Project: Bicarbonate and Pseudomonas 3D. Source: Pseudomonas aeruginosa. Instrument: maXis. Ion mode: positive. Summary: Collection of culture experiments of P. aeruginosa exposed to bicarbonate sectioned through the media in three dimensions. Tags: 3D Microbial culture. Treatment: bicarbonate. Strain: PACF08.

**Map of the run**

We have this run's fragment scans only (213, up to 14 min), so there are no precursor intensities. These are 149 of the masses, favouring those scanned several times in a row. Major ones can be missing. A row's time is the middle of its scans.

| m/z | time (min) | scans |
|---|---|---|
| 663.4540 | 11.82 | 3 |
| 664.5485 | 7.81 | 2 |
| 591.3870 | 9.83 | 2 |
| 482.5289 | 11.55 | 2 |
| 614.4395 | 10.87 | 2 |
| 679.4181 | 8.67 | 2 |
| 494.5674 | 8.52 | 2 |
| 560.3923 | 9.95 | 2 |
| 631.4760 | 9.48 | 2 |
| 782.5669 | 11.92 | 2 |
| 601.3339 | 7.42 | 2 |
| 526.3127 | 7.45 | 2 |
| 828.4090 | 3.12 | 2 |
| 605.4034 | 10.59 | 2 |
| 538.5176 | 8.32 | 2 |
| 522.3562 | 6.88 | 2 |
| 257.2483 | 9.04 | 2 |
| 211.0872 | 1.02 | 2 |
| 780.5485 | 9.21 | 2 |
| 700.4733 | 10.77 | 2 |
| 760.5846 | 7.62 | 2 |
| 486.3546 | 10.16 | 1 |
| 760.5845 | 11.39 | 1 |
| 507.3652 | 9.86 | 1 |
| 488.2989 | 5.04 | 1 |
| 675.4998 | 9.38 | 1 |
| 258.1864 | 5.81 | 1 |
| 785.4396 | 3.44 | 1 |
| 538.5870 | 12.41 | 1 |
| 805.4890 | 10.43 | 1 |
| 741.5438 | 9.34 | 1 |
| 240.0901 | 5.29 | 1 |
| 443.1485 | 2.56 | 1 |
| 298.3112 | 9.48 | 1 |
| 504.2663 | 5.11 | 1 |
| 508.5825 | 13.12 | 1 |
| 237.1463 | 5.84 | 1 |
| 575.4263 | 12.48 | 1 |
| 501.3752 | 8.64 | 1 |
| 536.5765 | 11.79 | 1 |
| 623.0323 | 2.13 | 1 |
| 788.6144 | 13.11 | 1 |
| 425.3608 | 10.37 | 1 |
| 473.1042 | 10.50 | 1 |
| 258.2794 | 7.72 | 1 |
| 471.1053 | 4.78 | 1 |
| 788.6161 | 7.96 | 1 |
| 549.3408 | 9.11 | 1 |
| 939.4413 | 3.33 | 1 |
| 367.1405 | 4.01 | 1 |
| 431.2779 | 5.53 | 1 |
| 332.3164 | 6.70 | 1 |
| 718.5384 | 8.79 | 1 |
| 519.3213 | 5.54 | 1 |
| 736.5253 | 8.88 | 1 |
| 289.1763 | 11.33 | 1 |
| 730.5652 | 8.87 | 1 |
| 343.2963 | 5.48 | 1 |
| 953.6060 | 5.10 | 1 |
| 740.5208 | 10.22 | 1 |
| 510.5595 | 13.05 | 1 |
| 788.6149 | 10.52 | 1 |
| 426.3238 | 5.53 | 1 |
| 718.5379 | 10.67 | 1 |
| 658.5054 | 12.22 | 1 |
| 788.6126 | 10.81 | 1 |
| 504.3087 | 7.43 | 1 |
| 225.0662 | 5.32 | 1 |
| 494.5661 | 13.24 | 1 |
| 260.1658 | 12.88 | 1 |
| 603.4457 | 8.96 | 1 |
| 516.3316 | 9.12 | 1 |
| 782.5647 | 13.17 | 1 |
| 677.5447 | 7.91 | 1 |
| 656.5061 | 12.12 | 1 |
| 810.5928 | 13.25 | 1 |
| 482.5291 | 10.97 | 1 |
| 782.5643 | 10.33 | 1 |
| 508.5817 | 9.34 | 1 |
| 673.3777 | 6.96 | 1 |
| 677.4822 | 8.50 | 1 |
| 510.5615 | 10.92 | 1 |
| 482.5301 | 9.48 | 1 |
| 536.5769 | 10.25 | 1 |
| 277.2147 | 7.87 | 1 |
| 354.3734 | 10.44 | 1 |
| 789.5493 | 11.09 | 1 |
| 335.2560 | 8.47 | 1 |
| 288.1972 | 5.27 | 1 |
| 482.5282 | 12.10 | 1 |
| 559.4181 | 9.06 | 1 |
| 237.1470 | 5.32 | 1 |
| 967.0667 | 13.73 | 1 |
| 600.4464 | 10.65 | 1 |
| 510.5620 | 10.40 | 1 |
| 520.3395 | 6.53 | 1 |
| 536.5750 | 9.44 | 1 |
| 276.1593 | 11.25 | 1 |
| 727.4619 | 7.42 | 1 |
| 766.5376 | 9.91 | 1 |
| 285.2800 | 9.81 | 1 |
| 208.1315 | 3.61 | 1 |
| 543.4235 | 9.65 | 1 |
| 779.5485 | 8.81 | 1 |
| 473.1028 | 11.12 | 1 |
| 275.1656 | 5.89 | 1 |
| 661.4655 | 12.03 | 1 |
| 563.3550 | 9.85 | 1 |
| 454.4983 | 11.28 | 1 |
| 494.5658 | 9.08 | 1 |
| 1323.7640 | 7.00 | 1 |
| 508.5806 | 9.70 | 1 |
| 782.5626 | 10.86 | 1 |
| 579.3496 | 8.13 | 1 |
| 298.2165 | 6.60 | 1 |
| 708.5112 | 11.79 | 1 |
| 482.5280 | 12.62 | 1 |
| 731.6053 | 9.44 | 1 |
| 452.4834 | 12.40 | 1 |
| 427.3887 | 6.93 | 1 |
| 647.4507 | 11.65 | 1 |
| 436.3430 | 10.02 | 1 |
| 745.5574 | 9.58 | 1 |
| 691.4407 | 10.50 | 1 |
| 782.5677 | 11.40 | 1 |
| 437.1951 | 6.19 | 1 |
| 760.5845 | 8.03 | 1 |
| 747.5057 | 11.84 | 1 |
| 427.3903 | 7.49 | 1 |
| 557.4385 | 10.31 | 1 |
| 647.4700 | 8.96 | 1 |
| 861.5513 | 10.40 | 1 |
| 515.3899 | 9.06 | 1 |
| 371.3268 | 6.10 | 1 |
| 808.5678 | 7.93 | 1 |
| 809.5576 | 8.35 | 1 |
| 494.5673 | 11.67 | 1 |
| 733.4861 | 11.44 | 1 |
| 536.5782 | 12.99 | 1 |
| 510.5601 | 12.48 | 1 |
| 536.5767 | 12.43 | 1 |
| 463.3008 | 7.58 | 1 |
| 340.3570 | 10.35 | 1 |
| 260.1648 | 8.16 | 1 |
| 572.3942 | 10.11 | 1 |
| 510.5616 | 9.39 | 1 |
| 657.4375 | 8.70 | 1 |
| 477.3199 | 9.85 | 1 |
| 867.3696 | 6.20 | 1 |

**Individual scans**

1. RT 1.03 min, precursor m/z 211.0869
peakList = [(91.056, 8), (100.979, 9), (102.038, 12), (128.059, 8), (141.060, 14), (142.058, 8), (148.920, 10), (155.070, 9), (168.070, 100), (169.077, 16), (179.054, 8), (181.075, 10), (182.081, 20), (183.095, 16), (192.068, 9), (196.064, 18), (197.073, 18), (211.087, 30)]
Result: C13H11N2O+; most likely C13H10N2O as [M+H]+. No structure assigned.

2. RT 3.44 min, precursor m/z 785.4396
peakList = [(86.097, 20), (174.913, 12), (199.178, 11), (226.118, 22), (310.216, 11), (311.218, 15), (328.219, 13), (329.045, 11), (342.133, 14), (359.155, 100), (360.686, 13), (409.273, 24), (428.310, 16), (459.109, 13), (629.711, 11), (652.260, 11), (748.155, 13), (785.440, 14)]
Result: C35H61N8O12+; most likely C35H60N8O12 as [M+H]+. No structure assigned. This scan alone may not settle the call.
Peaks:
785.440: precursor
459.109: C15H19N6O11+
328.219: C11H30N5O6+
310.216: C21H28NO+
226.118: C10H16N3O3+
86.097: C5H12N+

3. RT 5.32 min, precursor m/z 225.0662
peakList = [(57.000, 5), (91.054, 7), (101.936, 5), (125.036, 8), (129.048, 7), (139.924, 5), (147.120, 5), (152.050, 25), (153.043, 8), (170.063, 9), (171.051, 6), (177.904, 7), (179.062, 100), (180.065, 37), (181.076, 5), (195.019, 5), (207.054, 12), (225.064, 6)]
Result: [M+H]+ of C13H8N2O2; best candidate, uncertain: phenazine-1-carboxylic acid, O=C(O)c1cccc2nc3ccccc3nc12.

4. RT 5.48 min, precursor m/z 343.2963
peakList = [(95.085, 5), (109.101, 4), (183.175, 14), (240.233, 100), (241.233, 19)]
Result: C19H38N2O3, [M+H]+: Lauramidopropyl betaine or an isomer (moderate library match). CCCCCCCCCCCC(=O)NCCC[N+](C)(C)CC(=O)[O-] Chain isomers are possible. (Organic acids and derivatives > Carboxylic acids and derivatives).
Peaks:
240.233: C15H30NO+ (C4H9NO2 lost)
183.175: C12H23O+ (C7H16N2O2 lost)
109.101: C8H13+
95.085: C7H11+

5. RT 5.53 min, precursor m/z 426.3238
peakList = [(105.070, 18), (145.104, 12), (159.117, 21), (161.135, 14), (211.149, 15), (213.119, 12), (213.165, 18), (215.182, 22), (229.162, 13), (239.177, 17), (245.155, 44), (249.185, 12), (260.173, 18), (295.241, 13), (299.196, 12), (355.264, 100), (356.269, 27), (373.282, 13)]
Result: Likely cholic acid, CC(CCC(=O)O)C1CCC2C3C(O)CC4CC(O)CCC4(C)C3CC(O)C12C or a close isomer (C24H40O5, [M+NH4]+).

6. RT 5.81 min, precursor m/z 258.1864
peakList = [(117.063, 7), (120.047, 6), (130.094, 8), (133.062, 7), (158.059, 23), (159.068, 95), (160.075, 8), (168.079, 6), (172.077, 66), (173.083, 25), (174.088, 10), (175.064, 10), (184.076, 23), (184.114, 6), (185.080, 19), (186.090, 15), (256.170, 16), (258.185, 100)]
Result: [M+H]+ of C17H23NO; best candidate, uncertain: 2-n-octyl-4-hydroxyquinoline, CCCCCCCCc1cc(=O)c2ccccc2[nH]1. Likely class: Quinolines and derivatives.
Ranked candidates for C17H23NO [M+H]+:
2-n-octyl-4-hydroxyquinoline, CCCCCCCCc1cc(=O)c2ccccc2[nH]1 (58%)
2-(6-methylheptyl)-1H-quinolin-4-one, CC(C)CCCCCc1cc(=O)c2ccccc2[nH]1 (5%)
2-(4-methylheptyl)-1H-quinolin-4-one, CCCC(C)CCCc1cc(=O)c2ccccc2[nH]1 (4%)
something else (33%)
Peaks:
258.185: precursor
186.090: C12H12NO+ (C5H12 lost)
173.083: C11H11NO+•
172.077: C11H10NO+ (C6H14 lost)
160.075: C10H10NO+ (C7H14 lost)
159.068: C10H9NO+•
158.059: C10H8NO+ (C7H16 lost)

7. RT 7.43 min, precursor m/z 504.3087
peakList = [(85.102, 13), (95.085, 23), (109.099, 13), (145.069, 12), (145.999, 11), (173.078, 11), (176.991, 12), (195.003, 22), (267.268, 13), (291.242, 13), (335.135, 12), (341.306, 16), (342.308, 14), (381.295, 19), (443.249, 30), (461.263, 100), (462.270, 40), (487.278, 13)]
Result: A weak lead: LPE 18:0, C23H48NO7P, [M+Na]+.
Peaks:
487.278: C23H45NaO7P+ (NH3 lost)
461.263: C21H43NaO7P+ (C2H5N lost)
381.295: C21H42NaO4+ (C2H6NO3P lost)
341.306: C21H41O3+ (C2H7NNaO4P lost)
267.268: C18H35O+
195.003: C3H9NaO6P+
176.991: C3H7NaO5P+
173.078: C6H14NaO4+
145.999: C4H5NO3P+
95.085: C7H11+
85.102: C6H13+

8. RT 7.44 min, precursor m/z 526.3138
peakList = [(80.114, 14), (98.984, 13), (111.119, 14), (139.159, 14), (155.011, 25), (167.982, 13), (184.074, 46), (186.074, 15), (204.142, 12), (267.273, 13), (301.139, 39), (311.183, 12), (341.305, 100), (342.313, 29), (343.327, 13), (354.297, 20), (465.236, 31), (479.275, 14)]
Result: A weak lead: LPS 18:0, C24H48NO9P, [M+H]+.
Peaks:
479.275: C23H44O8P+ (CH5NO lost)
354.297: C21H40NO3+ (C3H9O6P lost)
341.305: C21H41O3+ (C3H8NO6P lost)
301.139: C11H26O7P+
186.074: C8H12NO4+
98.984: H4O4P+

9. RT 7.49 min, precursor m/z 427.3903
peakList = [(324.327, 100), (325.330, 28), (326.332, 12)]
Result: [M+H]+ of C25H50N2O3; a weak lead is carboxymethyl-dimethyl-[3-(octadecanoylamino)propyl]azanium, CCCCCCCCCCCCCCCCCC(=O)NCCC[N+](C)(C)CC(=O)[O-] or something close to it.
Peaks:
324.327: C21H42NO+ (C4H9NO2 lost)

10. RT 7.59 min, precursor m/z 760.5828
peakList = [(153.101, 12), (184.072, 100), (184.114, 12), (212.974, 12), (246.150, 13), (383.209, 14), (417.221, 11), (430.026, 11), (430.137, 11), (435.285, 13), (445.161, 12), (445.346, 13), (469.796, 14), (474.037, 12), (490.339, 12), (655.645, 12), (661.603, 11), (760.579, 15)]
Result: Lipid: PC 34:1 (C42H82NO8P, [M+H]+). Sum composition; the individual chains are not resolved.
Peaks:
760.579: precursor
661.603: C42H79NO4+•
445.346: C25H50O4P+
435.285: C22H44O6P+
246.150: C15H20NO2+
184.072: C5H15NO4P+

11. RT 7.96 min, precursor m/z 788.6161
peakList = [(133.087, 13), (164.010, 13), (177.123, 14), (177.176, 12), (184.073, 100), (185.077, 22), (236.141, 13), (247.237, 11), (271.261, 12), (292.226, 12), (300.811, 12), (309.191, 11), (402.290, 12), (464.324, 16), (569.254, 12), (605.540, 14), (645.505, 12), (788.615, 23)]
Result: phosphatidylcholine; PC 36:1; C44H86NO8P; [M+H]+.
Peaks:
788.615: precursor
292.226: C18H30NO2+
271.261: C17H35O2+
236.141: C10H23NO3P+
184.073: C5H15NO4P+
164.010: C4H7NO4P+

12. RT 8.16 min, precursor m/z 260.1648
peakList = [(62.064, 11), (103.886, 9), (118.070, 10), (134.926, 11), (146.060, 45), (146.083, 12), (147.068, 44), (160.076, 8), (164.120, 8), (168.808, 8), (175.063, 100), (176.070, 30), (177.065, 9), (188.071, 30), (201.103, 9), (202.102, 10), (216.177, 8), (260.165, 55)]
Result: [M+H]+ of C16H21NO2; a weak lead is 2-heptyl-3-hydroxy-4(1H)-Quinolone, CCCCCCCc1nc2ccccc2c(O)c1O or something close to it. Likely class: Quinolines and derivatives.
Ranked candidates for C16H21NO2 [M+H]+:
2-heptyl-3-hydroxy-4(1H)-Quinolone, CCCCCCCc1nc2ccccc2c(O)c1O (43%)
something else (57%)
Peaks:
260.165: precursor
188.071: C11H10NO2+ (C5H12 lost)
176.070: C10H10NO2+ (C6H12 lost)
175.063: C10H9NO2+•
160.076: C10H10NO+ (C6H12O lost)
147.068: C9H9NO+•
146.060: C9H8NO+ (C7H14O lost)

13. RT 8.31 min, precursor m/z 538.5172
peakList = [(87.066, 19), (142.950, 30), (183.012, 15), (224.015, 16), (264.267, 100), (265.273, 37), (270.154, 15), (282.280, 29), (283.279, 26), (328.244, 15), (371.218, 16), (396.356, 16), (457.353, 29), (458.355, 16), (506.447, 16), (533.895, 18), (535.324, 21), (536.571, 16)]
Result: The fragments point to ceramide: Cer 18:1;O2/16:0, C34H67NO3, [M+H]+. Double-bond positions are not determined.
Peaks:
282.280: C18H36NO+
264.267: C18H34N+

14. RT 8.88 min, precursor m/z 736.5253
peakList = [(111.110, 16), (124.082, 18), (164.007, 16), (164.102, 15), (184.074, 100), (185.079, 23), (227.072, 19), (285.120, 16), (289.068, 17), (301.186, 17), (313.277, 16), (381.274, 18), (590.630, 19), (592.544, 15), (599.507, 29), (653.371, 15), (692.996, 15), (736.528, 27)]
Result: [M+H]+ of PC O-34:6, C42H74NO7P (rule-based lipid annotation).
Peaks:
736.528: precursor
599.507: C39H67O4+ (C3H8NO3P lost)
592.544: C41H70NO+ (CH5O6P lost)
381.274: C19H42O5P+
313.277: C22H35N+•

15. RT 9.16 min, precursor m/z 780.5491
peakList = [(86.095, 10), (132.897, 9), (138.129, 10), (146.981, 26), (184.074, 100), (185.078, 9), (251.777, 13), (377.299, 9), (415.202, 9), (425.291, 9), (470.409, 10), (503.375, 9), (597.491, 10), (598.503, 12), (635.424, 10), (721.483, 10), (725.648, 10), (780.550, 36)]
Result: Probably PC 36:5, C44H78NO8P, as [M+H]+.
Peaks:
780.550: precursor
721.483: C41H70O8P+ (C3H9N lost)
503.375: C31H51O5+
86.095: C5H12N+

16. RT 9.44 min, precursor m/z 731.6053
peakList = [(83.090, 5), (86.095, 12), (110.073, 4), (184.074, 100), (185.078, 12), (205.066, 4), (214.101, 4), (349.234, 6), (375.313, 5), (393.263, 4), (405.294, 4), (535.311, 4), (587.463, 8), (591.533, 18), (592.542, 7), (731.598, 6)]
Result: [M+H]+ of SM 36:1;O2, C41H83N2O6P (rule-based lipid annotation).
Peaks:
731.598: precursor
592.542: C34H75NO4P+ (C7H9NO2 lost)
86.095: C5H12N+

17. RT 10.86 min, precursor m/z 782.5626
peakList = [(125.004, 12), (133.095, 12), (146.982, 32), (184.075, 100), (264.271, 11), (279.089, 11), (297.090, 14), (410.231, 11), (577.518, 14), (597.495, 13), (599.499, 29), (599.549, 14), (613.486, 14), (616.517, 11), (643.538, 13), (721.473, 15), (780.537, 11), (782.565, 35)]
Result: Probably PC 36:4, C44H80NO8P, as [M+H]+. This scan alone may not settle the call.
Peaks:
782.565: precursor
643.538: C38H76O5P+ (C6H5NO3 lost)
599.549: C37H76O3P+ (C7H5NO5 lost)
577.518: C37H69O4+
279.089: C17H13NO3+•
184.075: C12H10NO+

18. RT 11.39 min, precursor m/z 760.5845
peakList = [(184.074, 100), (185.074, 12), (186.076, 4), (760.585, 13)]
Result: phosphatidylcholine; PC 34:1; C42H82NO8P; [M+H]+.

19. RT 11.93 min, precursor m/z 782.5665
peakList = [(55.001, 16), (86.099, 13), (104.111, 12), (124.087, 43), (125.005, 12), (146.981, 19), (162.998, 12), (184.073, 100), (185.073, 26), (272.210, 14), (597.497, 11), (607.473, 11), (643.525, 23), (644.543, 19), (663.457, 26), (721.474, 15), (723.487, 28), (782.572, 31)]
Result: C44H81NO8P+; most likely C44H80NO8P as [M+H]+. No structure assigned. Likely class: Glycerophospholipids.
Peaks:
782.572: precursor
663.457: C38H66NO6P+•
597.497: C36H70O4P+ (C8H11NO4 lost)
184.073: C5H15NO4P+

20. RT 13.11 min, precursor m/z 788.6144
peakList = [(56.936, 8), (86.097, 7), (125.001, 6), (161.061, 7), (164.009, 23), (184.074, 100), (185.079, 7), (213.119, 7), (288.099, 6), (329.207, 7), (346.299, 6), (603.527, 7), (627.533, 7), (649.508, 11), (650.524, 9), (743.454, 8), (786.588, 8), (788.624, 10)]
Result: PC 36:1, C44H86NO8P, [M+H]+; phosphatidylcholine by its class-specific fragments.
Peaks:
788.624: precursor
627.533: C41H71O4+
329.207: C14H34O6P+
161.061: C10H9O2+
125.001: C2H6O4P+
86.097: C5H12N+

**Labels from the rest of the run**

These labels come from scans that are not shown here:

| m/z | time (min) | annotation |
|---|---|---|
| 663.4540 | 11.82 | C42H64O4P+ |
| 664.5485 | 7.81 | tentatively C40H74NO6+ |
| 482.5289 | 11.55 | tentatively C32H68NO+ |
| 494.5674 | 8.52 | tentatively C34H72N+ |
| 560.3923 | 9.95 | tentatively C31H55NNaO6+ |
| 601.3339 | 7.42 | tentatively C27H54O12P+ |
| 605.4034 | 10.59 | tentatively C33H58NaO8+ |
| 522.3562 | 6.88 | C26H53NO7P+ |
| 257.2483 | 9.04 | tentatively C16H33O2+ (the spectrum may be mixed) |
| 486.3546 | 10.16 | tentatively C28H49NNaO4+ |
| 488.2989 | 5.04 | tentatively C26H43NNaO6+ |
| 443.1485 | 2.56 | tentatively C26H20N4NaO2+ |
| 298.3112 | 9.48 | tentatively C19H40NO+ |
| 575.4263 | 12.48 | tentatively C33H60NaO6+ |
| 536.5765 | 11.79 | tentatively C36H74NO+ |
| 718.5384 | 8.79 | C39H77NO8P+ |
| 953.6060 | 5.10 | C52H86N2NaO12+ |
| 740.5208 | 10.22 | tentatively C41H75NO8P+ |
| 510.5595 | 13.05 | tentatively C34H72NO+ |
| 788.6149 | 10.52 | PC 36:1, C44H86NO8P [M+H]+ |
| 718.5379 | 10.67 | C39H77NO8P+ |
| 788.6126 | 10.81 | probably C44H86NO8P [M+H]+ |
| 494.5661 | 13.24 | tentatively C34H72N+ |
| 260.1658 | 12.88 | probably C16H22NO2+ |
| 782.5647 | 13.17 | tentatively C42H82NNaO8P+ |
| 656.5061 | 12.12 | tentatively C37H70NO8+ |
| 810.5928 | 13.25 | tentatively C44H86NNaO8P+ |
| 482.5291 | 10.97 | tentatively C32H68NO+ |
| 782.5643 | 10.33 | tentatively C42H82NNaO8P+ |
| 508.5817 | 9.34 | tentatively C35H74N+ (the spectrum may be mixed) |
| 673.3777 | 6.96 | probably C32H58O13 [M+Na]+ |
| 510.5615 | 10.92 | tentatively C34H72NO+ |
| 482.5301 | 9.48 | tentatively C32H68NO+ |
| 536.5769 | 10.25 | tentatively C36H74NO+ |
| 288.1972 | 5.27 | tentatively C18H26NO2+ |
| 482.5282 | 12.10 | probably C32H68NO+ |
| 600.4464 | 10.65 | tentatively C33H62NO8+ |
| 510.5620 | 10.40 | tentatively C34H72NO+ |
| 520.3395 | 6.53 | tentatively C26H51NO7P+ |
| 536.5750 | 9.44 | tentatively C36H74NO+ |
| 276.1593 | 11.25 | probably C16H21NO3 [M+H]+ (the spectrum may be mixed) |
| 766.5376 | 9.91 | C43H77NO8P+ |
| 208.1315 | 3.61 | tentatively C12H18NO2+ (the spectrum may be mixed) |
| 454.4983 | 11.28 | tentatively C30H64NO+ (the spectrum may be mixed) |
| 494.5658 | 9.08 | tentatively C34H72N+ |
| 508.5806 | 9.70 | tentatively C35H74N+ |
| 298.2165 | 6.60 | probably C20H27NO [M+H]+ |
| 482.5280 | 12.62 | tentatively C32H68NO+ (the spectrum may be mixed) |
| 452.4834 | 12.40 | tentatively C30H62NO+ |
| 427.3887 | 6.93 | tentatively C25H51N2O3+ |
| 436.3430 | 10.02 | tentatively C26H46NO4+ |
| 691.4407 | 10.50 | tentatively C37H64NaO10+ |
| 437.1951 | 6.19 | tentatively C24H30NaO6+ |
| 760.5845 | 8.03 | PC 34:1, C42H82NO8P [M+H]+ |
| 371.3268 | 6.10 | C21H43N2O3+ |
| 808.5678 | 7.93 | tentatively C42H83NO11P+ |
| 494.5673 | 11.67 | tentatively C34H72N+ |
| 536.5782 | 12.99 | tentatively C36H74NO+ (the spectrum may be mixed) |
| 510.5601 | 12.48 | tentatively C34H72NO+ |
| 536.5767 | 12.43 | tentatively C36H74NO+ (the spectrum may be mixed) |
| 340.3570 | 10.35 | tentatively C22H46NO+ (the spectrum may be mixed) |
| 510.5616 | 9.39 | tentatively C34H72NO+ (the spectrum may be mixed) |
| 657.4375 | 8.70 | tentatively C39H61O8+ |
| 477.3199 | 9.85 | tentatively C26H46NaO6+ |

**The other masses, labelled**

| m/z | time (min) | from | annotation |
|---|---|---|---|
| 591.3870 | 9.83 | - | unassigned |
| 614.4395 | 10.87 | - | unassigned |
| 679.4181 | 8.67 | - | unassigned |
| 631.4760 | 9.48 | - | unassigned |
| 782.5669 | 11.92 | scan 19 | probably C44H80NO8P [M+H]+ |
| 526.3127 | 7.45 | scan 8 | tentatively LPS 18:0, C24H48NO9P [M+H]+ |
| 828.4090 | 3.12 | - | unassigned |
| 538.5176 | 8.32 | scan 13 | Cer 18:1;O2/16:0, C34H67NO3 [M+H]+ |
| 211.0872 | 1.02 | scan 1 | probably C13H10N2O [M+H]+ |
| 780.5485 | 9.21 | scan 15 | likely PC 36:5, C44H78NO8P [M+H]+ |
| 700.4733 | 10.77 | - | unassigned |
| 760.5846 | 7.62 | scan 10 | PC 34:1, C42H82NO8P [M+H]+ |
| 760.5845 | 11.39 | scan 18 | PC 34:1, C42H82NO8P [M+H]+ |
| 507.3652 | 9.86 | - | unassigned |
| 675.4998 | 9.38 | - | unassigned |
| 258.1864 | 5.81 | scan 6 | tentatively 2-n-octyl-4-hydroxyquinoline, C17H23NO [M+H]+ |
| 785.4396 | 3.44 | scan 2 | probably C35H60N8O12 [M+H]+ |
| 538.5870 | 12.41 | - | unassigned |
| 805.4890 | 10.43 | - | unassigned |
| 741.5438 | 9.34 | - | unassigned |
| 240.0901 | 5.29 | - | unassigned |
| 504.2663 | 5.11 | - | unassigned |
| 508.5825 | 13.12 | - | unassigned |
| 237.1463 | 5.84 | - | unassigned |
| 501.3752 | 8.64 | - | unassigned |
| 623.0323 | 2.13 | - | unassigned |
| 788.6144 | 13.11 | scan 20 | PC 36:1, C44H86NO8P [M+H]+ |
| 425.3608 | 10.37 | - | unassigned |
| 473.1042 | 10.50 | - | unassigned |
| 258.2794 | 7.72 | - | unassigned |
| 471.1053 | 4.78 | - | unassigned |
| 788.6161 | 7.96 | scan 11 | PC 36:1, C44H86NO8P [M+H]+ |
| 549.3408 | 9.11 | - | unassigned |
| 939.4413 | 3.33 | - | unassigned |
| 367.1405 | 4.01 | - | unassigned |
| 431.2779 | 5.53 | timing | probably [M+Na]+ of the molecule that gives 426.3238 (likely cholic acid or an isomer) |
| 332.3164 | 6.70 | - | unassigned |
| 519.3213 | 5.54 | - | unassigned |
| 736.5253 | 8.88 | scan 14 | PC O-34:6, C42H74NO7P [M+H]+ |
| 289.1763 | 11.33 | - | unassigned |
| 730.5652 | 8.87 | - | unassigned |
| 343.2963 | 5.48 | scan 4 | tentatively Lauramidopropyl betaine or an isomer, C19H38N2O3 [M+H]+, usually a lab contaminant |
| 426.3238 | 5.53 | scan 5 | likely cholic acid or an isomer, C24H40O5 [M+NH4]+ |
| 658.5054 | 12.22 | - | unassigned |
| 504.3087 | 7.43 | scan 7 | tentatively LPE 18:0, C23H48NO7P [M+Na]+ |
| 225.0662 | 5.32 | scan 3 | tentatively phenazine-1-carboxylic acid, C13H8N2O2 [M+H]+ |
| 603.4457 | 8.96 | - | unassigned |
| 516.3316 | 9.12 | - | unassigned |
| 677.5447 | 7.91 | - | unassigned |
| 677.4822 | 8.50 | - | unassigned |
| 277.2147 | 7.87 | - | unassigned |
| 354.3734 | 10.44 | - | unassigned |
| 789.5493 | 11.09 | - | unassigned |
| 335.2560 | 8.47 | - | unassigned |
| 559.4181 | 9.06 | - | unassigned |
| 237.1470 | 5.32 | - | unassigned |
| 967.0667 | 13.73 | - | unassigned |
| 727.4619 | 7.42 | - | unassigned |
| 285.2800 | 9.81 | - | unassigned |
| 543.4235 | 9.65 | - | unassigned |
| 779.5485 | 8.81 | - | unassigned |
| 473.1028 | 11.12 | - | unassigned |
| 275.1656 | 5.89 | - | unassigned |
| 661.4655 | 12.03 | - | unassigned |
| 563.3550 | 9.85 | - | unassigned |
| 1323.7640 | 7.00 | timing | probably [2M+Na]+ of the molecule that gives 673.3777 (C32H58O13) |
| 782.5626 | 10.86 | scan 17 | likely PC 36:4, C44H80NO8P [M+H]+ |
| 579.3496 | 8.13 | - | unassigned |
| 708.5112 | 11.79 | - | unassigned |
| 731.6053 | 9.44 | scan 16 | SM 36:1;O2, C41H83N2O6P [M+H]+ |
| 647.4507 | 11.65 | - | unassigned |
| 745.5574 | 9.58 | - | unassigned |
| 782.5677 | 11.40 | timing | probably [M+Na]+ of the molecule that gives 760.5845 (PC 34:1) |
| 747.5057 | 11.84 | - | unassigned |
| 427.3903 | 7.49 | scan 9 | tentatively carboxymethyl-dimethyl-[3-(octadecanoylamino)propyl]azanium or an isomer, C25H50N2O3 [M+H]+, usually a lab contaminant |
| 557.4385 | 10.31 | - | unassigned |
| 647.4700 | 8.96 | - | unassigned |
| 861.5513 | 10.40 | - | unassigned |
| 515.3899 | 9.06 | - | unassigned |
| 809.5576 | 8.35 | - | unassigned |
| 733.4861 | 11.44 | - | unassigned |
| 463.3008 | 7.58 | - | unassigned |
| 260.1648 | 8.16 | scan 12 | tentatively 2-heptyl-3-hydroxy-4(1H)-Quinolone or an isomer, C16H21NO2 [M+H]+ |
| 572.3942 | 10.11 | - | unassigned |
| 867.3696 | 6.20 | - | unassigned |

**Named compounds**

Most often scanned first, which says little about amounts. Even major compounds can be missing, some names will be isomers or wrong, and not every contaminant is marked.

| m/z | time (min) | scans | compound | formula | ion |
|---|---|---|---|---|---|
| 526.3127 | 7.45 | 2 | tentatively LPS 18:0 | C24H48NO9P | [M+H]+ |
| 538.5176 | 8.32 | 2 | Cer 18:1;O2/16:0 | C34H67NO3 | [M+H]+ |
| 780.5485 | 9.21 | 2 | likely PC 36:5 | C44H78NO8P | [M+H]+ |
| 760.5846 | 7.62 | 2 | PC 34:1 | C42H82NO8P | [M+H]+ |
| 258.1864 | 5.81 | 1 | tentatively 2-n-octyl-4-hydroxyquinoline | C17H23NO | [M+H]+ |
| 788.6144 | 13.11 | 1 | PC 36:1 | C44H86NO8P | [M+H]+ |
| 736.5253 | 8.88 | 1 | PC O-34:6 | C42H74NO7P | [M+H]+ |
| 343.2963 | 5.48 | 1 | tentatively Lauramidopropyl betaine or an isomer, usually a lab contaminant | C19H38N2O3 | [M+H]+ |
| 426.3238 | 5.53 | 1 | likely cholic acid or an isomer | C24H40O5 | [M+NH4]+ |
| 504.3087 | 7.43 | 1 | tentatively LPE 18:0 | C23H48NO7P | [M+Na]+ |
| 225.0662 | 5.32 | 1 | tentatively phenazine-1-carboxylic acid | C13H8N2O2 | [M+H]+ |
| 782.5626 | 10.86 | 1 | likely PC 36:4 | C44H80NO8P | [M+H]+ |
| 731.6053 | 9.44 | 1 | SM 36:1;O2 | C41H83N2O6P | [M+H]+ |
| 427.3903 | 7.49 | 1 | tentatively carboxymethyl-dimethyl-[3-(octadecanoylamino)propyl]azanium or an isomer, usually a lab contaminant | C25H50N2O3 | [M+H]+ |
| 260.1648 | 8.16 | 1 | tentatively 2-heptyl-3-hydroxy-4(1H)-Quinolone or an isomer | C16H21NO2 | [M+H]+ |